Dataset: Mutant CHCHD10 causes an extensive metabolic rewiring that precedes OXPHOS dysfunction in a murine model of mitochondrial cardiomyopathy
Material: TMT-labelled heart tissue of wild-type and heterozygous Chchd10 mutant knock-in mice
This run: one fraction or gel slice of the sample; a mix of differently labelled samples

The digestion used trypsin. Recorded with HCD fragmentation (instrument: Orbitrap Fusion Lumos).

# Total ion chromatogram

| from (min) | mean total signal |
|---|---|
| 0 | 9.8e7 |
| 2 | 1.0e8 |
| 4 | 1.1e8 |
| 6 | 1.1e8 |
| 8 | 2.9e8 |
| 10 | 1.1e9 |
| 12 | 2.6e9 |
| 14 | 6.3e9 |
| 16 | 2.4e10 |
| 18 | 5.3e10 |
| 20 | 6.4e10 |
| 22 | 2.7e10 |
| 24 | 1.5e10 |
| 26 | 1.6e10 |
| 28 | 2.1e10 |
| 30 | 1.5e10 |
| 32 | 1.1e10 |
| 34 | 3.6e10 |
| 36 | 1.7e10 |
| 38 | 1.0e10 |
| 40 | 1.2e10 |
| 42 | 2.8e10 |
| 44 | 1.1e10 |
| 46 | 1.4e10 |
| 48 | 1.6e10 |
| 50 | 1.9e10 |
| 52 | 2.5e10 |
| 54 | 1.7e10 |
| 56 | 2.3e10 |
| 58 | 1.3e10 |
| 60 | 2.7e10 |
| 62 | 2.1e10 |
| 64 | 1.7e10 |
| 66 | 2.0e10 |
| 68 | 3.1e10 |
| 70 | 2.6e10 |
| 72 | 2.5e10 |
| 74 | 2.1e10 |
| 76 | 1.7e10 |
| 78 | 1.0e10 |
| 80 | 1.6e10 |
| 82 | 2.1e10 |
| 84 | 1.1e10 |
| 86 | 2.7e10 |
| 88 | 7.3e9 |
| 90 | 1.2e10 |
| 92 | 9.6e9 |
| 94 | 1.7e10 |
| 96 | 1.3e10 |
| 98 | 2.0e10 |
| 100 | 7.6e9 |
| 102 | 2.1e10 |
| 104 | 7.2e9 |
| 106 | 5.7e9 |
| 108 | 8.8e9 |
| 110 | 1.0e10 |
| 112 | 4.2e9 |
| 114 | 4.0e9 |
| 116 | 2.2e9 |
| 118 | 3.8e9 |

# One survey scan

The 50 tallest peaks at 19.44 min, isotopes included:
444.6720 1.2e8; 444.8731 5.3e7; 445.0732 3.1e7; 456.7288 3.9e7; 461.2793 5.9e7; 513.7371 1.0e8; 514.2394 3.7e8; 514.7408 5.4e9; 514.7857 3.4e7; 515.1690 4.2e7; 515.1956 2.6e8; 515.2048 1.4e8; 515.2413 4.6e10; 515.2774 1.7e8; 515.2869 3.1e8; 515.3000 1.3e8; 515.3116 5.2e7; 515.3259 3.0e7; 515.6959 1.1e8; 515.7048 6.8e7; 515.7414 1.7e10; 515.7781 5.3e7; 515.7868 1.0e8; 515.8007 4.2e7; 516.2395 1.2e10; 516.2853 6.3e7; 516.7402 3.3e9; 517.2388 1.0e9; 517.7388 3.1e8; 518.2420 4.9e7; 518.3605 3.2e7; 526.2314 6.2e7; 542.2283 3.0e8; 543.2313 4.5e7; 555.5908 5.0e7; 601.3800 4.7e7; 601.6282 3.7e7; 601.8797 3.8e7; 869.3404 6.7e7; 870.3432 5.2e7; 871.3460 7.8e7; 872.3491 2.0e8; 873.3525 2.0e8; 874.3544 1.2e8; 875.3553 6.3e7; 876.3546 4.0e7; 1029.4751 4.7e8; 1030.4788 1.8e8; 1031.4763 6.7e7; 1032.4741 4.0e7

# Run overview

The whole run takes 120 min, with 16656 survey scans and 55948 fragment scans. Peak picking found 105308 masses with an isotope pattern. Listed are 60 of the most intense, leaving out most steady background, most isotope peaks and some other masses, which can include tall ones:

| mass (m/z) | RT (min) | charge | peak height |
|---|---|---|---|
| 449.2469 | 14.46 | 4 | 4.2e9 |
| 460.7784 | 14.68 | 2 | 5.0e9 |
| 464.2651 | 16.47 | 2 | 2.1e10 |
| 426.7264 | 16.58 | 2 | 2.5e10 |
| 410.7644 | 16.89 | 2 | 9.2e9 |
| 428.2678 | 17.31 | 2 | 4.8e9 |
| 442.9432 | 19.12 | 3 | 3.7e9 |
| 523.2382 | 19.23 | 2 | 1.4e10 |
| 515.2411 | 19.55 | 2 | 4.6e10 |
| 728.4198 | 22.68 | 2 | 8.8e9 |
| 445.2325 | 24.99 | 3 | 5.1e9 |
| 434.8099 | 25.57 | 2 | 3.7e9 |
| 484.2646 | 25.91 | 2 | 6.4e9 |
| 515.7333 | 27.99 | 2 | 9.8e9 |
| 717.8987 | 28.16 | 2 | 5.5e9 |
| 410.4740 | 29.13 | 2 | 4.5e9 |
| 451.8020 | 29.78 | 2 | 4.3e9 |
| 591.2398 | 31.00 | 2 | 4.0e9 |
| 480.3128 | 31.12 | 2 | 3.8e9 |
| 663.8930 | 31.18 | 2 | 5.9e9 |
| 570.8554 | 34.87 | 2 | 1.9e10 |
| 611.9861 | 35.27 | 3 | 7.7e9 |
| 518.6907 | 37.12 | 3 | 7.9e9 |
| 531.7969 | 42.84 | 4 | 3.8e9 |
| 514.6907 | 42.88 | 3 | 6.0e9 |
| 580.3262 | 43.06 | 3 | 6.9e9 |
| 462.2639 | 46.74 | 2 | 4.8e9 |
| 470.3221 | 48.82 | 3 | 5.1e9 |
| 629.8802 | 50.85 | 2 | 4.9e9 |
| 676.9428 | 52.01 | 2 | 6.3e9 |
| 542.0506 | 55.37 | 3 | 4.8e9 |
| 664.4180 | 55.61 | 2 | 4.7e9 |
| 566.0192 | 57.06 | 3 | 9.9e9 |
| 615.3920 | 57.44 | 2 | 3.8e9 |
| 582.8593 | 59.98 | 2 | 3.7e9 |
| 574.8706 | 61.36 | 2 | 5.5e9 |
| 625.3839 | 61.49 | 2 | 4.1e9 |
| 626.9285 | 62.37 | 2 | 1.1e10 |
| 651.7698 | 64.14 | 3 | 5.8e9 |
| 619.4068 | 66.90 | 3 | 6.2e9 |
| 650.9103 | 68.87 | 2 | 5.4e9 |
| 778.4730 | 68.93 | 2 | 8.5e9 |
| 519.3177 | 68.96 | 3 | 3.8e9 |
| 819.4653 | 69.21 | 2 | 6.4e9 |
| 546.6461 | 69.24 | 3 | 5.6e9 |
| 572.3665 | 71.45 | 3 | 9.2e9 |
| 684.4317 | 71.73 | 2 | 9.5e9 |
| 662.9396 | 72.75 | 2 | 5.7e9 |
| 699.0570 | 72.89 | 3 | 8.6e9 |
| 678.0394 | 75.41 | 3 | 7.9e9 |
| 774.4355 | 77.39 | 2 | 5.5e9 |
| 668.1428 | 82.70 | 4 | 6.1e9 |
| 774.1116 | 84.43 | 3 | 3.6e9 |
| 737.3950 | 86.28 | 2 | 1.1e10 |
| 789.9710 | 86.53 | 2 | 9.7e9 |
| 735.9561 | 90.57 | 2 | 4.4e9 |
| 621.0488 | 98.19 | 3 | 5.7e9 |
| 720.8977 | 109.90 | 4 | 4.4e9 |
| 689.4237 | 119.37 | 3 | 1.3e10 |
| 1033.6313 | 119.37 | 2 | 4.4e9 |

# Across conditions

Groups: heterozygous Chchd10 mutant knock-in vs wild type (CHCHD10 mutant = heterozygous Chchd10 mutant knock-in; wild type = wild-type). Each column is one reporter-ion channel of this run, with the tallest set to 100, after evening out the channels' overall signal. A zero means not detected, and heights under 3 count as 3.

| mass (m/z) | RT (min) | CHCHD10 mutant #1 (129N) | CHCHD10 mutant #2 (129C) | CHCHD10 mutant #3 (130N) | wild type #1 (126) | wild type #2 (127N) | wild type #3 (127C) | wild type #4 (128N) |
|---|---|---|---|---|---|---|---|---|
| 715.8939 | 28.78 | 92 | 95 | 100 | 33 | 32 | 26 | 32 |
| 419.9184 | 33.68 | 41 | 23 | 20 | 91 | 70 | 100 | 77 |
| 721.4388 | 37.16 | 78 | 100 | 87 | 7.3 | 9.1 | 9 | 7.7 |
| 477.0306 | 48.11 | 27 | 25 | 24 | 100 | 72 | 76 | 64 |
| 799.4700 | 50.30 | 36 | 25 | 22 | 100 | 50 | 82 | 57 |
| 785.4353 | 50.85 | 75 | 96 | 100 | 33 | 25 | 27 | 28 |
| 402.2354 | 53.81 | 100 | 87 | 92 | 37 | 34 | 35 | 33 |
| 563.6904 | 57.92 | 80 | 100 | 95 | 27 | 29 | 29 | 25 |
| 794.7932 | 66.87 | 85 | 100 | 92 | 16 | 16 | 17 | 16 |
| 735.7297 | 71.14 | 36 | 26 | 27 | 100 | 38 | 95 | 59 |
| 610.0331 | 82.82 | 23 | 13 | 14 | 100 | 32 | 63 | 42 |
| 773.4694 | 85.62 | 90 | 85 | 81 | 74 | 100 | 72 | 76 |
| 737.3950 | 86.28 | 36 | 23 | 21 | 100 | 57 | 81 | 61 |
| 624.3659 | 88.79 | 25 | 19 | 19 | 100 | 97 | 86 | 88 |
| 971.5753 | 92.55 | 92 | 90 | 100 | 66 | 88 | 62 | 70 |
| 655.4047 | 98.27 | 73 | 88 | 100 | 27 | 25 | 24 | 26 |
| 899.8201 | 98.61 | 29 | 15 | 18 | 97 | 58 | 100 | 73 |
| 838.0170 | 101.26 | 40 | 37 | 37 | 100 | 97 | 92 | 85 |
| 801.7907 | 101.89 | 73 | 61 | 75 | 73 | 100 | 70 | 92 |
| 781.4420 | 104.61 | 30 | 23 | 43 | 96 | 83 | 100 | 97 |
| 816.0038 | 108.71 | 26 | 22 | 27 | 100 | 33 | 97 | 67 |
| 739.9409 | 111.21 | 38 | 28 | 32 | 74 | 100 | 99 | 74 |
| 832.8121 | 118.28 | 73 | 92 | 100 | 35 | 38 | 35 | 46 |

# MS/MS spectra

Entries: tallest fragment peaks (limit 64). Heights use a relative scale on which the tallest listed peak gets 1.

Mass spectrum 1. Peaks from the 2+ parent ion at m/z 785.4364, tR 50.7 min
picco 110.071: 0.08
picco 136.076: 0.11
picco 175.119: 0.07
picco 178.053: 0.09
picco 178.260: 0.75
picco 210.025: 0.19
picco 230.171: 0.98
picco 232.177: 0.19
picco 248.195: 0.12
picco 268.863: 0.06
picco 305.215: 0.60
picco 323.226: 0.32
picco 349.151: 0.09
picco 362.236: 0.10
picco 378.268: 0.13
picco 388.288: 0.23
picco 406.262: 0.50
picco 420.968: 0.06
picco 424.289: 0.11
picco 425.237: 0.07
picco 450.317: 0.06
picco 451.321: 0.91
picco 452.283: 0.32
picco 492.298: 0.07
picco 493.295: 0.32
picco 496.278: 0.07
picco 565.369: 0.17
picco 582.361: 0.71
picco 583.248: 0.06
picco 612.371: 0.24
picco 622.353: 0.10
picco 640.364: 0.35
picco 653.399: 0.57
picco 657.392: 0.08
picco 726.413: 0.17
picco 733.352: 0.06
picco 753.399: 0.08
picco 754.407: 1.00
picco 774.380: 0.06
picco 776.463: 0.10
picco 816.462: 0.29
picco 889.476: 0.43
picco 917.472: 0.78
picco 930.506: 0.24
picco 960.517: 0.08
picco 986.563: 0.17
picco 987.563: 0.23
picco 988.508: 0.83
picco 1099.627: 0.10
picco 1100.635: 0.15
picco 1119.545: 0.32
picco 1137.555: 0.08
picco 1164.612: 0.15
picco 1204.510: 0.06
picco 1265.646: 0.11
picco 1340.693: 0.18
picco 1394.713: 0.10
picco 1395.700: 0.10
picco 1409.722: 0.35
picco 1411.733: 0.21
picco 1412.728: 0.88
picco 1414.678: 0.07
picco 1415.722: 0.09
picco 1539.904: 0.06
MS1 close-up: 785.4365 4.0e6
Proposed sequence: (+304.21)-TSFNYAMK(+304.21)
How sure: 99%
Source protein: NAD(P)H dehydrogenase [quinone] 1 (Nqo1, Q64669)
Fragment annotation:
picco 110.071: 0.08 (n/a)
picco 136.076: 0.11 (imm Y)
picco 175.119: 0.07 (n/a)
picco 178.053: 0.09 (n/a)
picco 178.260: 0.75 (n/a)
picco 210.025: 0.19 (n/a)
picco 230.171: 0.98 (n/a)
picco 232.177: 0.19 (n/a)
picco 248.195: 0.12 (n/a)
picco 268.863: 0.06 (n/a)
picco 305.215: 0.60 (intact tag)
picco 323.226: 0.32 (n/a)
picco 349.151: 0.09 (int(SFN))
picco 362.236: 0.10 (n/a)
picco 378.268: 0.13 (a1)
picco 388.288: 0.23 (n/a)
picco 406.262: 0.50 (b1)
picco 420.968: 0.06 (n/a)
picco 424.289: 0.11 (n/a)
picco 425.237: 0.07 (n/a)
picco 450.317: 0.06 (n/a)
picco 451.321: 0.91 (y1)
picco 452.283: 0.32 (n/a)
picco 492.298: 0.07 (n/a)
picco 493.295: 0.32 (b2)
picco 496.278: 0.07 (n/a)
picco 565.369: 0.17 (n/a)
picco 582.361: 0.71 (y2)
picco 583.248: 0.06 (n/a)
picco 612.371: 0.24 (a3)
picco 622.353: 0.10 (b3-H2O)
picco 640.364: 0.35 (b3)
picco 653.399: 0.57 (y3)
picco 657.392: 0.08 (n/a)
picco 726.413: 0.17 (a4)
picco 733.352: 0.06 (n/a)
picco 753.399: 0.08 (n/a)
picco 754.407: 1.00 (b4)
picco 774.380: 0.06 (n/a)
picco 776.463: 0.10 (n/a)
picco 816.462: 0.29 (y4)
picco 889.476: 0.43 (a5)
picco 917.472: 0.78 (b5)
picco 930.506: 0.24 (y5)
picco 960.517: 0.08 (a6)
picco 986.563: 0.17 (n/a)
picco 987.563: 0.23 (n/a)
picco 988.508: 0.83 (b6)
picco 1099.627: 0.10 (n/a)
picco 1100.635: 0.15 (n/a)
picco 1119.545: 0.32 (b7)
picco 1137.555: 0.08 (n/a)
picco 1164.612: 0.15 (y7)
picco 1204.510: 0.06 (n/a)
picco 1265.646: 0.11 (n/a)
picco 1340.693: 0.18 (n/a)
picco 1394.713: 0.10 (n/a)
picco 1395.700: 0.10 (n/a)
picco 1409.722: 0.35 (n/a)
picco 1411.733: 0.21 (n/a)
picco 1412.728: 0.88 (n/a)
picco 1414.678: 0.07 (n/a)
picco 1415.722: 0.09 (n/a)
picco 1539.904: 0.06 (n/a)

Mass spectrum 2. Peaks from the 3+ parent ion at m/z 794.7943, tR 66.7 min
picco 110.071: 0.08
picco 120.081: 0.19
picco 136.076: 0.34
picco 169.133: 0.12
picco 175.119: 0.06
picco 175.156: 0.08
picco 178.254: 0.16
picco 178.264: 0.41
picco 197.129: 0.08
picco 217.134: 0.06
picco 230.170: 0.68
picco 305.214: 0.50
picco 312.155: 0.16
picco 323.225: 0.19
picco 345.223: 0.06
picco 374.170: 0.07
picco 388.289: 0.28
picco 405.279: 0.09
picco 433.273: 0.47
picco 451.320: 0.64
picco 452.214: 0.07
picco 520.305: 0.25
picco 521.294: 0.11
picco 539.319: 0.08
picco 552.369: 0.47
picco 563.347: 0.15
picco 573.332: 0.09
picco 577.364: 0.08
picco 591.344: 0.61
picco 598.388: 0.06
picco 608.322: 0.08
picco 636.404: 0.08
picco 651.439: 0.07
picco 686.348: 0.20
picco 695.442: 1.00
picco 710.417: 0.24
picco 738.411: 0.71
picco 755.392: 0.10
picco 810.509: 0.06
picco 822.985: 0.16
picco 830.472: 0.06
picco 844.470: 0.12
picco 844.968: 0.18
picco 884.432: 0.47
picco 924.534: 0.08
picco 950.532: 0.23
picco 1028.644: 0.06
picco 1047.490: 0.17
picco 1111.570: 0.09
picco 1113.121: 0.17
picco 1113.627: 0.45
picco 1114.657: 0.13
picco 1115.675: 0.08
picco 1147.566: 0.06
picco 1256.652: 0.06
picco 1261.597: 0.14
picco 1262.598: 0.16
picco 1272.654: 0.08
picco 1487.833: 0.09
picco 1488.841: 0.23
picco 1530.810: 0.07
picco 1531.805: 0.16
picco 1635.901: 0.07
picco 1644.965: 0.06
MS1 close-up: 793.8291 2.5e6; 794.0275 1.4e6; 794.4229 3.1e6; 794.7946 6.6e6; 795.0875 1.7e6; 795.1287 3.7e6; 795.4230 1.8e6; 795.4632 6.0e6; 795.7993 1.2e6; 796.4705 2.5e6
Proposed sequence: (+304.21)-QSAFPFESGK(+304.21)PFK(+304.21)
How sure: 99%
Source protein: Galectin-3 (Lgals3, P16110)
Fragment annotation:
picco 110.071: 0.08 (n/a)
picco 120.081: 0.19 (imm F)
picco 136.076: 0.34 (n/a)
picco 169.133: 0.12 (n/a)
picco 175.119: 0.06 (n/a)
picco 175.156: 0.08 (n/a)
picco 178.254: 0.16 (n/a)
picco 178.264: 0.41 (n/a)
picco 197.129: 0.08 (n/a)
picco 217.134: 0.06 (n/a)
picco 230.170: 0.68 (n/a)
picco 305.214: 0.50 (intact tag)
picco 312.155: 0.16 (n/a)
picco 323.225: 0.19 (n/a)
picco 345.223: 0.06 (n/a)
picco 374.170: 0.07 (int(PFE))
picco 388.289: 0.28 (n/a)
picco 405.279: 0.09 (a1)
picco 433.273: 0.47 (b1)
picco 451.320: 0.64 (y1)
picco 452.214: 0.07 (n/a)
picco 520.305: 0.25 (b2)
picco 521.294: 0.11 (n/a)
picco 539.319: 0.08 (n/a)
picco 552.369: 0.47 (n/a)
picco 563.347: 0.15 (a3)
picco 573.332: 0.09 (b3-H2O)
picco 577.364: 0.08 (int(SGK(+304.21)))
picco 591.344: 0.61 (b3)
picco 598.388: 0.06 (y2)
picco 608.322: 0.08 (n/a)
picco 636.404: 0.08 (y6++)
picco 651.439: 0.07 (n/a)
picco 686.348: 0.20 (n/a)
picco 695.442: 1.00 (y3)
picco 710.417: 0.24 (a4)
picco 738.411: 0.71 (b4)
picco 755.392: 0.10 (n/a)
picco 810.509: 0.06 (n/a)
picco 822.985: 0.16 (y9++)
picco 830.472: 0.06 (n/a)
picco 844.470: 0.12 (b10++)
picco 844.968: 0.18 (b10++ isotope)
picco 884.432: 0.47 (n/a)
picco 924.534: 0.08 (n/a)
picco 950.532: 0.23 (int(PFESGK(+304.21)))
picco 1028.644: 0.06 (n/a)
picco 1047.490: 0.17 (n/a)
picco 1111.570: 0.09 (b7)
picco 1113.121: 0.17 (n/a)
picco 1113.627: 0.45 (n/a)
picco 1114.657: 0.13 (n/a)
picco 1115.675: 0.08 (n/a)
picco 1147.566: 0.06 (n/a)
picco 1256.652: 0.06 (n/a)
picco 1261.597: 0.14 (n/a)
picco 1262.598: 0.16 (n/a)
picco 1272.654: 0.08 (n/a)
picco 1487.833: 0.09 (n/a)
picco 1488.841: 0.23 (n/a)
picco 1530.810: 0.07 (n/a)
picco 1531.805: 0.16 (n/a)
picco 1635.901: 0.07 (n/a)
picco 1644.965: 0.06 (y9)

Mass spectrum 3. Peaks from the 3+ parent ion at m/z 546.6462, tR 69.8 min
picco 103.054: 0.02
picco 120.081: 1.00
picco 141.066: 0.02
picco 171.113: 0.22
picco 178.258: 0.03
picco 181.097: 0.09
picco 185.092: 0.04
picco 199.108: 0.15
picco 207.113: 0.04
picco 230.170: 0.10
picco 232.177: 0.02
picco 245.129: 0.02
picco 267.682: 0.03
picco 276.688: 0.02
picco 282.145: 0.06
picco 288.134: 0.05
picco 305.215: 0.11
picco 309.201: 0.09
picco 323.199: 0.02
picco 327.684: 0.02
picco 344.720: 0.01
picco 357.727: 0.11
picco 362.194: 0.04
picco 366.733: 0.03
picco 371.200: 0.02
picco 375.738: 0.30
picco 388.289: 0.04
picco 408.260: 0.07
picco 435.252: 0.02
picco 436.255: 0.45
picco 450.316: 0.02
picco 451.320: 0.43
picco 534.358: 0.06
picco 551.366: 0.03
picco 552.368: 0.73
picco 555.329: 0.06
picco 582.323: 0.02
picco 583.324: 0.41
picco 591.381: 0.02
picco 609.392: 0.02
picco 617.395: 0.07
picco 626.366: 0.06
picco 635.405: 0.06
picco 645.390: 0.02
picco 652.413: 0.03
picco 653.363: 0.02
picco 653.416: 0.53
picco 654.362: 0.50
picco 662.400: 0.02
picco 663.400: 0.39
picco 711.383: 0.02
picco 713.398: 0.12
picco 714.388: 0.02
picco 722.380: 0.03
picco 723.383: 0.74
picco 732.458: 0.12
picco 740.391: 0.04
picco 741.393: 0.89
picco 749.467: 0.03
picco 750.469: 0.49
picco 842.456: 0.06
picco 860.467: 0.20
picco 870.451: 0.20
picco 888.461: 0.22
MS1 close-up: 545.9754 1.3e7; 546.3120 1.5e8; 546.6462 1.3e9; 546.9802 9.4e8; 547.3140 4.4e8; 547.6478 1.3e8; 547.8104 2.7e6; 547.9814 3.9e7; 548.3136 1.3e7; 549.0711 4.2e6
Proposed sequence: (+304.21)-MFASFPTTK(+304.21)
How sure: 99%
Source protein: Alpha globin 1 (Hba-a1, Q91VB8)
Fragment annotation:
picco 103.054: 0.02 (n/a)
picco 120.081: 1.00 (imm F)
picco 141.066: 0.02 (n/a)
picco 171.113: 0.22 (int(PT-CO))
picco 178.258: 0.03 (n/a)
picco 181.097: 0.09 (int(PT-H2O))
picco 185.092: 0.04 (n/a)
picco 199.108: 0.15 (int(PT))
picco 207.113: 0.04 (n/a)
picco 230.170: 0.10 (n/a)
picco 232.177: 0.02 (n/a)
picco 245.129: 0.02 (int(FP))
picco 267.682: 0.03 (y2-H2O++)
picco 276.688: 0.02 (y2++)
picco 282.145: 0.06 (n/a)
picco 288.134: 0.05 (n/a)
picco 305.215: 0.11 (intact tag)
picco 309.201: 0.09 (n/a)
picco 323.199: 0.02 (n/a)
picco 327.684: 0.02 (n/a)
picco 344.720: 0.01 (n/a)
picco 357.727: 0.11 (n/a)
picco 362.194: 0.04 (n/a)
picco 366.733: 0.03 (y4-H2O++)
picco 371.200: 0.02 (n/a)
picco 375.738: 0.30 (y4++)
picco 388.289: 0.04 (n/a)
picco 408.260: 0.07 (a1)
picco 435.252: 0.02 (n/a)
picco 436.255: 0.45 (b1)
picco 450.316: 0.02 (n/a)
picco 451.320: 0.43 (y1)
picco 534.358: 0.06 (y2-H2O)
picco 551.366: 0.03 (n/a)
picco 552.368: 0.73 (y2)
picco 555.329: 0.06 (a2)
picco 582.323: 0.02 (n/a)
picco 583.324: 0.41 (b2)
picco 591.381: 0.02 (n/a)
picco 609.392: 0.02 (n/a)
picco 617.395: 0.07 (n/a)
picco 626.366: 0.06 (a3)
picco 635.405: 0.06 (y3-H2O)
picco 645.390: 0.02 (n/a)
picco 652.413: 0.03 (n/a)
picco 653.363: 0.02 (n/a)
picco 653.416: 0.53 (y3)
picco 654.362: 0.50 (b3)
picco 662.400: 0.02 (n/a)
picco 663.400: 0.39 (n/a)
picco 711.383: 0.02 (n/a)
picco 713.398: 0.12 (a4)
picco 714.388: 0.02 (n/a)
picco 722.380: 0.03 (n/a)
picco 723.383: 0.74 (b4-H2O)
picco 732.458: 0.12 (y4-H2O)
picco 740.391: 0.04 (n/a)
picco 741.393: 0.89 (b4)
picco 749.467: 0.03 (n/a)
picco 750.469: 0.49 (y4)
picco 842.456: 0.06 (n/a)
picco 860.467: 0.20 (a5)
picco 870.451: 0.20 (b5-H2O)
picco 888.461: 0.22 (b5)

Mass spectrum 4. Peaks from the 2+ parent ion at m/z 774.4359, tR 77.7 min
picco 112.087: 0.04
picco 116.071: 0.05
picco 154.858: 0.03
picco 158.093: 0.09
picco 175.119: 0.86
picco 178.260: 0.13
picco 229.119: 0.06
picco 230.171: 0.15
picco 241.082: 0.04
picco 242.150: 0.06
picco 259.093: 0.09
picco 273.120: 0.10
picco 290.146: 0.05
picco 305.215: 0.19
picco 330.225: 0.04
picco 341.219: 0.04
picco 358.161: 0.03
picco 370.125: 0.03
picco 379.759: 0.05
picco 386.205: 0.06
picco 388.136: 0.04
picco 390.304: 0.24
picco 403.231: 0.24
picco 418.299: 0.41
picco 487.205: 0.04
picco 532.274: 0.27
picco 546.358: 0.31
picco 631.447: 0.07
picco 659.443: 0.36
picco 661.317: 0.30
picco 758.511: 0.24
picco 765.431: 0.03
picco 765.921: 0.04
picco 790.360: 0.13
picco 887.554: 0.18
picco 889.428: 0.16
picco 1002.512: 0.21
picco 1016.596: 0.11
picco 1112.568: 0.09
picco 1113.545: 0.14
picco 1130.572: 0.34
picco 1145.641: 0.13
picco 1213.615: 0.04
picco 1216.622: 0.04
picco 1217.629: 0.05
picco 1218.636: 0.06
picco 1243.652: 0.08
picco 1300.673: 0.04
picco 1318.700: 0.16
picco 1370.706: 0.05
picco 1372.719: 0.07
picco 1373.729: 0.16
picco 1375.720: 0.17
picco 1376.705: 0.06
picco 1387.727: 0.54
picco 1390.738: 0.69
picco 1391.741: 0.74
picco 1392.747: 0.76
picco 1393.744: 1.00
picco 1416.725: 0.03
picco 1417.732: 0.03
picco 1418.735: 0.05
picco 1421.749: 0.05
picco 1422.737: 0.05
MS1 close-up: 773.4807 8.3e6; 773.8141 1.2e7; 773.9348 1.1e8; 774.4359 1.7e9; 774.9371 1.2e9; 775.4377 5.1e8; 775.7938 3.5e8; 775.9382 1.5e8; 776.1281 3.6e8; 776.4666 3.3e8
Proposed sequence: (+304.21)-IQLVEEELDR
How sure: 99%
Source protein: Tropomyosin alpha-1 chain (Tpm1, P58771) (or a close relative)
Fragment annotation:
picco 112.087: 0.04 (imm R-NH3)
picco 116.071: 0.05 (n/a)
picco 154.858: 0.03 (n/a)
picco 158.093: 0.09 (y1-NH3)
picco 175.119: 0.86 (y1)
picco 178.260: 0.13 (n/a)
picco 229.119: 0.06 (int(VE))
picco 230.171: 0.15 (n/a)
picco 241.082: 0.04 (int(EE-H2O))
picco 242.150: 0.06 (int(QL))
picco 259.093: 0.09 (int(EE))
picco 273.120: 0.10 (y2-NH3)
picco 290.146: 0.05 (y2)
picco 305.215: 0.19 (intact tag)
picco 330.225: 0.04 (n/a)
picco 341.219: 0.04 (int(QLV))
picco 358.161: 0.03 (int(VEE))
picco 370.125: 0.03 (int(EEE-H2O))
picco 379.759: 0.05 (n/a)
picco 386.205: 0.06 (y3-NH3)
picco 388.136: 0.04 (int(EEE))
picco 390.304: 0.24 (a1)
picco 403.231: 0.24 (y3)
picco 418.299: 0.41 (b1)
picco 487.205: 0.04 (int(VEEE))
picco 532.274: 0.27 (y4)
picco 546.358: 0.31 (b2)
picco 631.447: 0.07 (a3)
picco 659.443: 0.36 (b3)
picco 661.317: 0.30 (y5)
picco 758.511: 0.24 (b4)
picco 765.431: 0.03 (precursor-H2O++)
picco 765.921: 0.04 (precursor-NH3++)
picco 790.360: 0.13 (y6)
picco 887.554: 0.18 (b5)
picco 889.428: 0.16 (y7)
picco 1002.512: 0.21 (y8)
picco 1016.596: 0.11 (b6)
picco 1112.568: 0.09 (y9-H2O)
picco 1113.545: 0.14 (y9-NH3)
picco 1130.572: 0.34 (y9)
picco 1145.641: 0.13 (b7)
picco 1213.615: 0.04 (n/a)
picco 1216.622: 0.04 (n/a)
picco 1217.629: 0.05 (n/a)
picco 1218.636: 0.06 (n/a)
picco 1243.652: 0.08 (n/a)
picco 1300.673: 0.04 (n/a)
picco 1318.700: 0.16 (n/a)
picco 1370.706: 0.05 (n/a)
picco 1372.719: 0.07 (n/a)
picco 1373.729: 0.16 (n/a)
picco 1375.720: 0.17 (n/a)
picco 1376.705: 0.06 (n/a)
picco 1387.727: 0.54 (n/a)
picco 1390.738: 0.69 (n/a)
picco 1391.741: 0.74 (n/a)
picco 1392.747: 0.76 (n/a)
picco 1393.744: 1.00 (n/a)
picco 1416.725: 0.03 (n/a)
picco 1417.732: 0.03 (n/a)
picco 1418.735: 0.05 (n/a)
picco 1421.749: 0.05 (n/a)
picco 1422.737: 0.05 (n/a)

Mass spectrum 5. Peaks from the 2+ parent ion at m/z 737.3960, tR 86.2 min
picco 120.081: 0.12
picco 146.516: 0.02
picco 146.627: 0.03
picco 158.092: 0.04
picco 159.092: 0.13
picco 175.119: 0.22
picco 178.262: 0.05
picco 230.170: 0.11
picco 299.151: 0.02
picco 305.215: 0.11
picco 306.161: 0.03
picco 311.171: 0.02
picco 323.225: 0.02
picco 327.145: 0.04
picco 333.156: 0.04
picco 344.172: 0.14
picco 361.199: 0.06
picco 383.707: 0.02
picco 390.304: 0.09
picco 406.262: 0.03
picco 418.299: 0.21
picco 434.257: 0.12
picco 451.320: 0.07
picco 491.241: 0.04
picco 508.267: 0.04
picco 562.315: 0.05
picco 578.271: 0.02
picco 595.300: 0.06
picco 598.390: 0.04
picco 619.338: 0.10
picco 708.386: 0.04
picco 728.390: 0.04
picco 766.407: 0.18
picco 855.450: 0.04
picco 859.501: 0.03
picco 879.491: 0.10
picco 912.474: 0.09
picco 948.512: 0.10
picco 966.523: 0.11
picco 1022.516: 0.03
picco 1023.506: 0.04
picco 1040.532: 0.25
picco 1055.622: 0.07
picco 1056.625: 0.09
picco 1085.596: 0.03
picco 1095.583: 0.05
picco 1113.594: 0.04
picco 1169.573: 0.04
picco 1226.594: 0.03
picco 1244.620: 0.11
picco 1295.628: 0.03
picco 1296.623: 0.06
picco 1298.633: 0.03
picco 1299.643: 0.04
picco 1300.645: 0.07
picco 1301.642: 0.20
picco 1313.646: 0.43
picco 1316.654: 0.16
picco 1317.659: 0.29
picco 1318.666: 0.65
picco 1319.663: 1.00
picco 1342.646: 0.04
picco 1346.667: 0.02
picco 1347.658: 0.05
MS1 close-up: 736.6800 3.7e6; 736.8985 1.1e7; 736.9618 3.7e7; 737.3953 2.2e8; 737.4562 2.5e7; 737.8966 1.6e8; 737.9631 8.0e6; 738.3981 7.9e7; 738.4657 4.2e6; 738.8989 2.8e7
Proposed sequence: (+304.21)-EQGFLSFWR
How sure: 99%
Source protein: ADP/ATP translocase 1 (Slc25a4, P48962)
Fragment annotation:
picco 120.081: 0.12 (imm F)
picco 146.516: 0.02 (n/a)
picco 146.627: 0.03 (n/a)
picco 158.092: 0.04 (y1-NH3)
picco 159.092: 0.13 (imm W)
picco 175.119: 0.22 (y1)
picco 178.262: 0.05 (n/a)
picco 230.170: 0.11 (n/a)
picco 299.151: 0.02 (n/a)
picco 305.215: 0.11 (intact tag)
picco 306.161: 0.03 (n/a)
picco 311.171: 0.02 (n/a)
picco 323.225: 0.02 (n/a)
picco 327.145: 0.04 (n/a)
picco 333.156: 0.04 (int(QGF))
picco 344.172: 0.14 (y2-NH3)
picco 361.199: 0.06 (y2)
picco 383.707: 0.02 (n/a)
picco 390.304: 0.09 (n/a)
picco 406.262: 0.03 (a1)
picco 418.299: 0.21 (n/a)
picco 434.257: 0.12 (b1)
picco 451.320: 0.07 (n/a)
picco 491.241: 0.04 (y3-NH3)
picco 508.267: 0.04 (y3)
picco 562.315: 0.05 (b2)
picco 578.271: 0.02 (y4-NH3)
picco 595.300: 0.06 (y4)
picco 598.390: 0.04 (n/a)
picco 619.338: 0.10 (b3)
picco 708.386: 0.04 (y5)
picco 728.390: 0.04 (precursor-H2O++)
picco 766.407: 0.18 (b4)
picco 855.450: 0.04 (y6)
picco 859.501: 0.03 (n/a)
picco 879.491: 0.10 (b5)
picco 912.474: 0.09 (y7)
picco 948.512: 0.10 (b6-H2O)
picco 966.523: 0.11 (b6)
picco 1022.516: 0.03 (y8-H2O)
picco 1023.506: 0.04 (y8-NH3)
picco 1040.532: 0.25 (y8)
picco 1055.622: 0.07 (n/a)
picco 1056.625: 0.09 (n/a)
picco 1085.596: 0.03 (a7)
picco 1095.583: 0.05 (b7-H2O)
picco 1113.594: 0.04 (b7)
picco 1169.573: 0.04 (n/a)
picco 1226.594: 0.03 (n/a)
picco 1244.620: 0.11 (n/a)
picco 1295.628: 0.03 (n/a)
picco 1296.623: 0.06 (n/a)
picco 1298.633: 0.03 (n/a)
picco 1299.643: 0.04 (n/a)
picco 1300.645: 0.07 (n/a)
picco 1301.642: 0.20 (n/a)
picco 1313.646: 0.43 (n/a)
picco 1316.654: 0.16 (n/a)
picco 1317.659: 0.29 (n/a)
picco 1318.666: 0.65 (n/a)
picco 1319.663: 1.00 (n/a)
picco 1342.646: 0.04 (n/a)
picco 1346.667: 0.02 (n/a)
picco 1347.658: 0.05 (n/a)

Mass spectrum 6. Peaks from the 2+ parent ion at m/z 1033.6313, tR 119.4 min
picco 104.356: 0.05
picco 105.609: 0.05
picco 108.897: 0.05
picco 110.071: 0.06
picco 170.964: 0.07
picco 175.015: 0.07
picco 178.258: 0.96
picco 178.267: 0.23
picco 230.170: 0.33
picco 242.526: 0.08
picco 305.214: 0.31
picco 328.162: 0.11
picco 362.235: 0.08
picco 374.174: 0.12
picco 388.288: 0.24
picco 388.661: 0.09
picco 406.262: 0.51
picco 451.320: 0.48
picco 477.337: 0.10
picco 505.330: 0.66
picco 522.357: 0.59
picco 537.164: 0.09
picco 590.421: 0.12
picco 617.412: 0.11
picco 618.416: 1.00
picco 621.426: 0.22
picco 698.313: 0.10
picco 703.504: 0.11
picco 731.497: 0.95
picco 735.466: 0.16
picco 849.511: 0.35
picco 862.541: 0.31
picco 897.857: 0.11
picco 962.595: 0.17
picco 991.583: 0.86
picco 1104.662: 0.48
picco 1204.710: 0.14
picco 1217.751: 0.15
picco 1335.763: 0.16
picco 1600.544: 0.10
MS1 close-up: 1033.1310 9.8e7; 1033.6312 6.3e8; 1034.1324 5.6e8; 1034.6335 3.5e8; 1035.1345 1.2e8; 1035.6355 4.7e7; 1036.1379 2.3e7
Proposed sequence: (+304.21)-TVLIMELINNVAK(+304.21)
How sure: 99%
Source protein: ATP synthase F(1) complex catalytic subunit beta, mitochondrial (Atp5f1b, P56480)
Fragment annotation:
picco 104.356: 0.05 (n/a)
picco 105.609: 0.05 (n/a)
picco 108.897: 0.05 (n/a)
picco 110.071: 0.06 (n/a)
picco 170.964: 0.07 (n/a)
picco 175.015: 0.07 (n/a)
picco 178.258: 0.96 (n/a)
picco 178.267: 0.23 (n/a)
picco 230.170: 0.33 (n/a)
picco 242.526: 0.08 (n/a)
picco 305.214: 0.31 (intact tag)
picco 328.162: 0.11 (int(NNV))
picco 362.235: 0.08 (n/a)
picco 374.174: 0.12 (int(IME))
picco 388.288: 0.24 (n/a)
picco 388.661: 0.09 (n/a)
picco 406.262: 0.51 (b1)
picco 451.320: 0.48 (y1)
picco 477.337: 0.10 (a2)
picco 505.330: 0.66 (b2)
picco 522.357: 0.59 (y2)
picco 537.164: 0.09 (n/a)
picco 590.421: 0.12 (a3)
picco 617.412: 0.11 (n/a)
picco 618.416: 1.00 (b3)
picco 621.426: 0.22 (y3)
picco 698.313: 0.10 (n/a)
picco 703.504: 0.11 (a4)
picco 731.497: 0.95 (b4)
picco 735.466: 0.16 (y4)
picco 849.511: 0.35 (y5)
picco 862.541: 0.31 (b5)
picco 897.857: 0.11 (n/a)
picco 962.595: 0.17 (y6)
picco 991.583: 0.86 (b6)
picco 1104.662: 0.48 (b7)
picco 1204.710: 0.14 (n/a)
picco 1217.751: 0.15 (b8)
picco 1335.763: 0.16 (y9)
picco 1600.544: 0.10 (n/a)

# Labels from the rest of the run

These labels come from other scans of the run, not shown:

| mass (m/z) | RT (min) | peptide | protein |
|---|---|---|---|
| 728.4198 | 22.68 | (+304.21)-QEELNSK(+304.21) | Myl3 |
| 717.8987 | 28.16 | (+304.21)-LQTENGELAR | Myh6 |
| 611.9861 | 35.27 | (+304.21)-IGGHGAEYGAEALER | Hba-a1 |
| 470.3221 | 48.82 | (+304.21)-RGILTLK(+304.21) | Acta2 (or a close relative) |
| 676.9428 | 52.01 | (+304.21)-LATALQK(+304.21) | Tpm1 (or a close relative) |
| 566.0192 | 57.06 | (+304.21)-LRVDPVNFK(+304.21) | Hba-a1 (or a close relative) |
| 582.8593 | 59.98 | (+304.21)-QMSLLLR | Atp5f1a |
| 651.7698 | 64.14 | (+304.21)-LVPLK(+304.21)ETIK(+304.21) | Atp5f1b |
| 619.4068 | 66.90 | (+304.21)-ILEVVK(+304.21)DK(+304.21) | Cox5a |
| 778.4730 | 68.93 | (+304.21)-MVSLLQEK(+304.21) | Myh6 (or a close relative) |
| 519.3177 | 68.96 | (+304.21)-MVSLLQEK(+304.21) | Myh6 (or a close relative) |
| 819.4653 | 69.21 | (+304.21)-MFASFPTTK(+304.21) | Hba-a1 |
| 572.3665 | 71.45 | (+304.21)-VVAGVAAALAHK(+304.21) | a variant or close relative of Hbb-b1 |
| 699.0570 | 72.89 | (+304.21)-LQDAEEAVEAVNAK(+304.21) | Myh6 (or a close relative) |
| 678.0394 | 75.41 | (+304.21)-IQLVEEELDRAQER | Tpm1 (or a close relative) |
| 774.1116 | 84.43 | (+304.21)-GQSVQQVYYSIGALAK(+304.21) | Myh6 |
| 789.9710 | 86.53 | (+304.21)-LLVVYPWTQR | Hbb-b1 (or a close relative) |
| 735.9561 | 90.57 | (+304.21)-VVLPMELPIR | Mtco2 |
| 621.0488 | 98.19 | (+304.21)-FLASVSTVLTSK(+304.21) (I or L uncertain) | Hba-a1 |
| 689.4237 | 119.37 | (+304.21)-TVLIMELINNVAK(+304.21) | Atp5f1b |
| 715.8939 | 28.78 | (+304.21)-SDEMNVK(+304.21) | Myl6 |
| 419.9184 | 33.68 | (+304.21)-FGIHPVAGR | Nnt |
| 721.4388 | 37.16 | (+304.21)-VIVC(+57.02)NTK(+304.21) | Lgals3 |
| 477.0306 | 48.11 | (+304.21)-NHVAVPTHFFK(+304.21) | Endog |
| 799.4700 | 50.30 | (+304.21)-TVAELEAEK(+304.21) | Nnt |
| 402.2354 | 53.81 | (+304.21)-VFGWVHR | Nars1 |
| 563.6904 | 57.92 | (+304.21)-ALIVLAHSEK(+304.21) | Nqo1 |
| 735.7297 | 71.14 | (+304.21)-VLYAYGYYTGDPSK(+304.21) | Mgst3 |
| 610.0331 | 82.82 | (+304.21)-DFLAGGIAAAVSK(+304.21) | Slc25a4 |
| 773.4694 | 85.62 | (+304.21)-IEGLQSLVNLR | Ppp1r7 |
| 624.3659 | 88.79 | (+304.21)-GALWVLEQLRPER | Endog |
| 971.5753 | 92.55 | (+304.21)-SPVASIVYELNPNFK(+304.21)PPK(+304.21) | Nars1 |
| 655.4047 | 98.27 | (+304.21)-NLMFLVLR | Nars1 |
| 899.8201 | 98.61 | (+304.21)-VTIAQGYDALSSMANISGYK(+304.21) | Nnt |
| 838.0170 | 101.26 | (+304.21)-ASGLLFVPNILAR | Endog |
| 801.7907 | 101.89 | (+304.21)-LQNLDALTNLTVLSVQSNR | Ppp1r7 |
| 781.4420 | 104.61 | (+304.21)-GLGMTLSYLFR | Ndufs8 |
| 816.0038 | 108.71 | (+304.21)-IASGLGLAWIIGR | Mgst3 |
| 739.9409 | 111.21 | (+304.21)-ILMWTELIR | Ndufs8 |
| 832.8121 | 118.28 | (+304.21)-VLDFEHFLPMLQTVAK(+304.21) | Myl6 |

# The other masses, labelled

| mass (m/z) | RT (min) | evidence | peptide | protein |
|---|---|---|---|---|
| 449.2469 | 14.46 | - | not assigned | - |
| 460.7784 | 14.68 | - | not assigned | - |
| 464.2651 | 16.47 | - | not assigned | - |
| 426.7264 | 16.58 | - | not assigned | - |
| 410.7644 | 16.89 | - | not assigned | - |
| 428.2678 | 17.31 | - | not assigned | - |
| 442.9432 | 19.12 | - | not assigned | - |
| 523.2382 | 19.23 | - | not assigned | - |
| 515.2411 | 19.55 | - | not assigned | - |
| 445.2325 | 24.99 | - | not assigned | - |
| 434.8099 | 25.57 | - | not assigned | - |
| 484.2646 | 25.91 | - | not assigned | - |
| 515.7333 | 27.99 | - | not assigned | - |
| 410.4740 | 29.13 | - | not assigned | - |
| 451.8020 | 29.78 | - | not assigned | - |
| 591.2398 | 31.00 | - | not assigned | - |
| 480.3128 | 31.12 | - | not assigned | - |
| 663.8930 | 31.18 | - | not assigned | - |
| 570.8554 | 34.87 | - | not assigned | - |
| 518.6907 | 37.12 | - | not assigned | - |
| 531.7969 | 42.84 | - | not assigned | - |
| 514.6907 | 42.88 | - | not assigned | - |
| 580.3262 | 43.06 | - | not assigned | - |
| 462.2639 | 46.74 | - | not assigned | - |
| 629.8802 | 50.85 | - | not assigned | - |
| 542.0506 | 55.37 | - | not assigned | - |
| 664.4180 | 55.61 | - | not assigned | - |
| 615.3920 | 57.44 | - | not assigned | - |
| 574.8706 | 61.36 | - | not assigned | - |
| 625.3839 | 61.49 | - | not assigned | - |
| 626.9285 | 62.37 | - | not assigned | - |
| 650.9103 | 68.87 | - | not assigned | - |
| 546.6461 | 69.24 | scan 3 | (+304.21)-MFASFPTTK(+304.21) | Hba-a1 |
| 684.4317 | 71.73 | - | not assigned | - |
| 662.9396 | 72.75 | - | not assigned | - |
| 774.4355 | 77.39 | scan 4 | (+304.21)-IQLVEEELDR | Tpm1 (or a close relative) |
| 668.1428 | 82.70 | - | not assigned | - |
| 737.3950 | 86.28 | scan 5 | (+304.21)-EQGFLSFWR | Slc25a4 |
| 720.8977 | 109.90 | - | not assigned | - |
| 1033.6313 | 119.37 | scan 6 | (+304.21)-TVLIMELINNVAK(+304.21) | Atp5f1b |
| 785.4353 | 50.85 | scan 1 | (+304.21)-TSFNYAMK(+304.21) | Nqo1 |
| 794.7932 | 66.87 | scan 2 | (+304.21)-QSAFPFESGK(+304.21)PFK(+304.21) | Lgals3 |

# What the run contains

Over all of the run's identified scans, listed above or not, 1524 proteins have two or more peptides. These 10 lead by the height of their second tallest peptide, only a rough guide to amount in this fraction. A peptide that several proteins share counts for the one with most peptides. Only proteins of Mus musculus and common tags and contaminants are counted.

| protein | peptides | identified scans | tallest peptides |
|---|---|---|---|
| Hemoglobin subunit beta-1 (Hbb-b1, P02088) | 43 | 175 | 9.7e9 9.2e9 8.0e9 |
| Myosin-6 (Myh6, Q02566) | 156 | 440 | 8.6e9 8.5e9 5.5e9 |
| Alpha globin 1 (Hba-a1, Q91VB8) | 28 | 130 | 9.9e9 7.7e9 6.4e9 |
| Tropomyosin alpha-1 chain (Tpm1, P58771) | 30 | 75 | 7.9e9 6.3e9 5.5e9 |
| ATP synthase F(1) complex catalytic subunit beta, mitochondrial (Atp5f1b, P56480) | 34 | 147 | 1.3e10 5.8e9 4.0e9 |
| Actin, aortic smooth muscle (Acta2, P62737) (or a close relative) | 35 | 93 | 1.9e10 5.5e9 5.1e9 |
| ADP/ATP translocase 1 (Slc25a4, P48962) | 36 | 72 | 1.1e10 3.0e9 1.7e9 |
| Malate dehydrogenase, mitochondrial (Mdh2, P08249) | 27 | 71 | 2.3e9 1.7e9 1.3e9 |
| Isocitrate dehydrogenase [NADP], mitochondrial (Idh2, P54071) | 28 | 58 | 1.7e9 1.5e9 1.1e9 |
| ATP synthase F(1) complex subunit alpha, mitochondrial (Atp5f1a, Q03265) | 37 | 71 | 3.7e9 1.4e9 6.7e8 |

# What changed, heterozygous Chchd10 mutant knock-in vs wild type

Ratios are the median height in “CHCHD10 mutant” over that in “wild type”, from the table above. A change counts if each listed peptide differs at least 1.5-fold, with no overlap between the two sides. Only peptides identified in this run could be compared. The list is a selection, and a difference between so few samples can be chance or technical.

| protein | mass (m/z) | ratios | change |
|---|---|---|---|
| Galectin-3 (Lgals3, P16110) | 794.7932, 721.4388 | 5.8, 10 | more in CHCHD10 mutant |
| NAD(P)H dehydrogenase [quinone] 1 (Nqo1, Q64669) | 785.4353, 563.6904 | 3.5, 3.4 | more in CHCHD10 mutant |
| Myosin light polypeptide 6 (Myl6, Q60605) | 715.8939, 832.8121 | 3, 2.5 | more in CHCHD10 mutant |
| Asparagine--tRNA ligase, cytoplasmic (Nars1, Q8BP47) | 971.5753, 655.4047, 402.2354 | 1.4, 3.5, 2.7 | not clearly different |
| Protein phosphatase 1 regulatory subunit 7 (Ppp1r7, Q3UM45) | 773.4694, 801.7907 | 1.1, 0.88 | not clearly different |
| NADH dehydrogenase [ubiquinone] iron-sulfur protein 8, mitochondrial (Ndufs8, Q8K3J1) | 739.9409, 781.4420 | 0.37, 0.31 | less in CHCHD10 mutant |
| Endonuclease G, mitochondrial (Endog, O08600) | 624.3659, 838.0170, 477.0306 | 0.21, 0.39, 0.34 | less in CHCHD10 mutant |
| Glutathione S-transferase 3, mitochondrial (Mgst3, Q9CPU4) | 735.7297, 816.0038 | 0.35, 0.32 | less in CHCHD10 mutant |
| ADP/ATP translocase 1 (Slc25a4, P48962) | 737.3950, 610.0331 | 0.32, 0.27 | less in CHCHD10 mutant |
| NAD(P) transhydrogenase, mitochondrial (Nnt, Q61941) | 799.4700, 419.9184, 899.8201 | 0.36, 0.27, 0.21 | less in CHCHD10 mutant |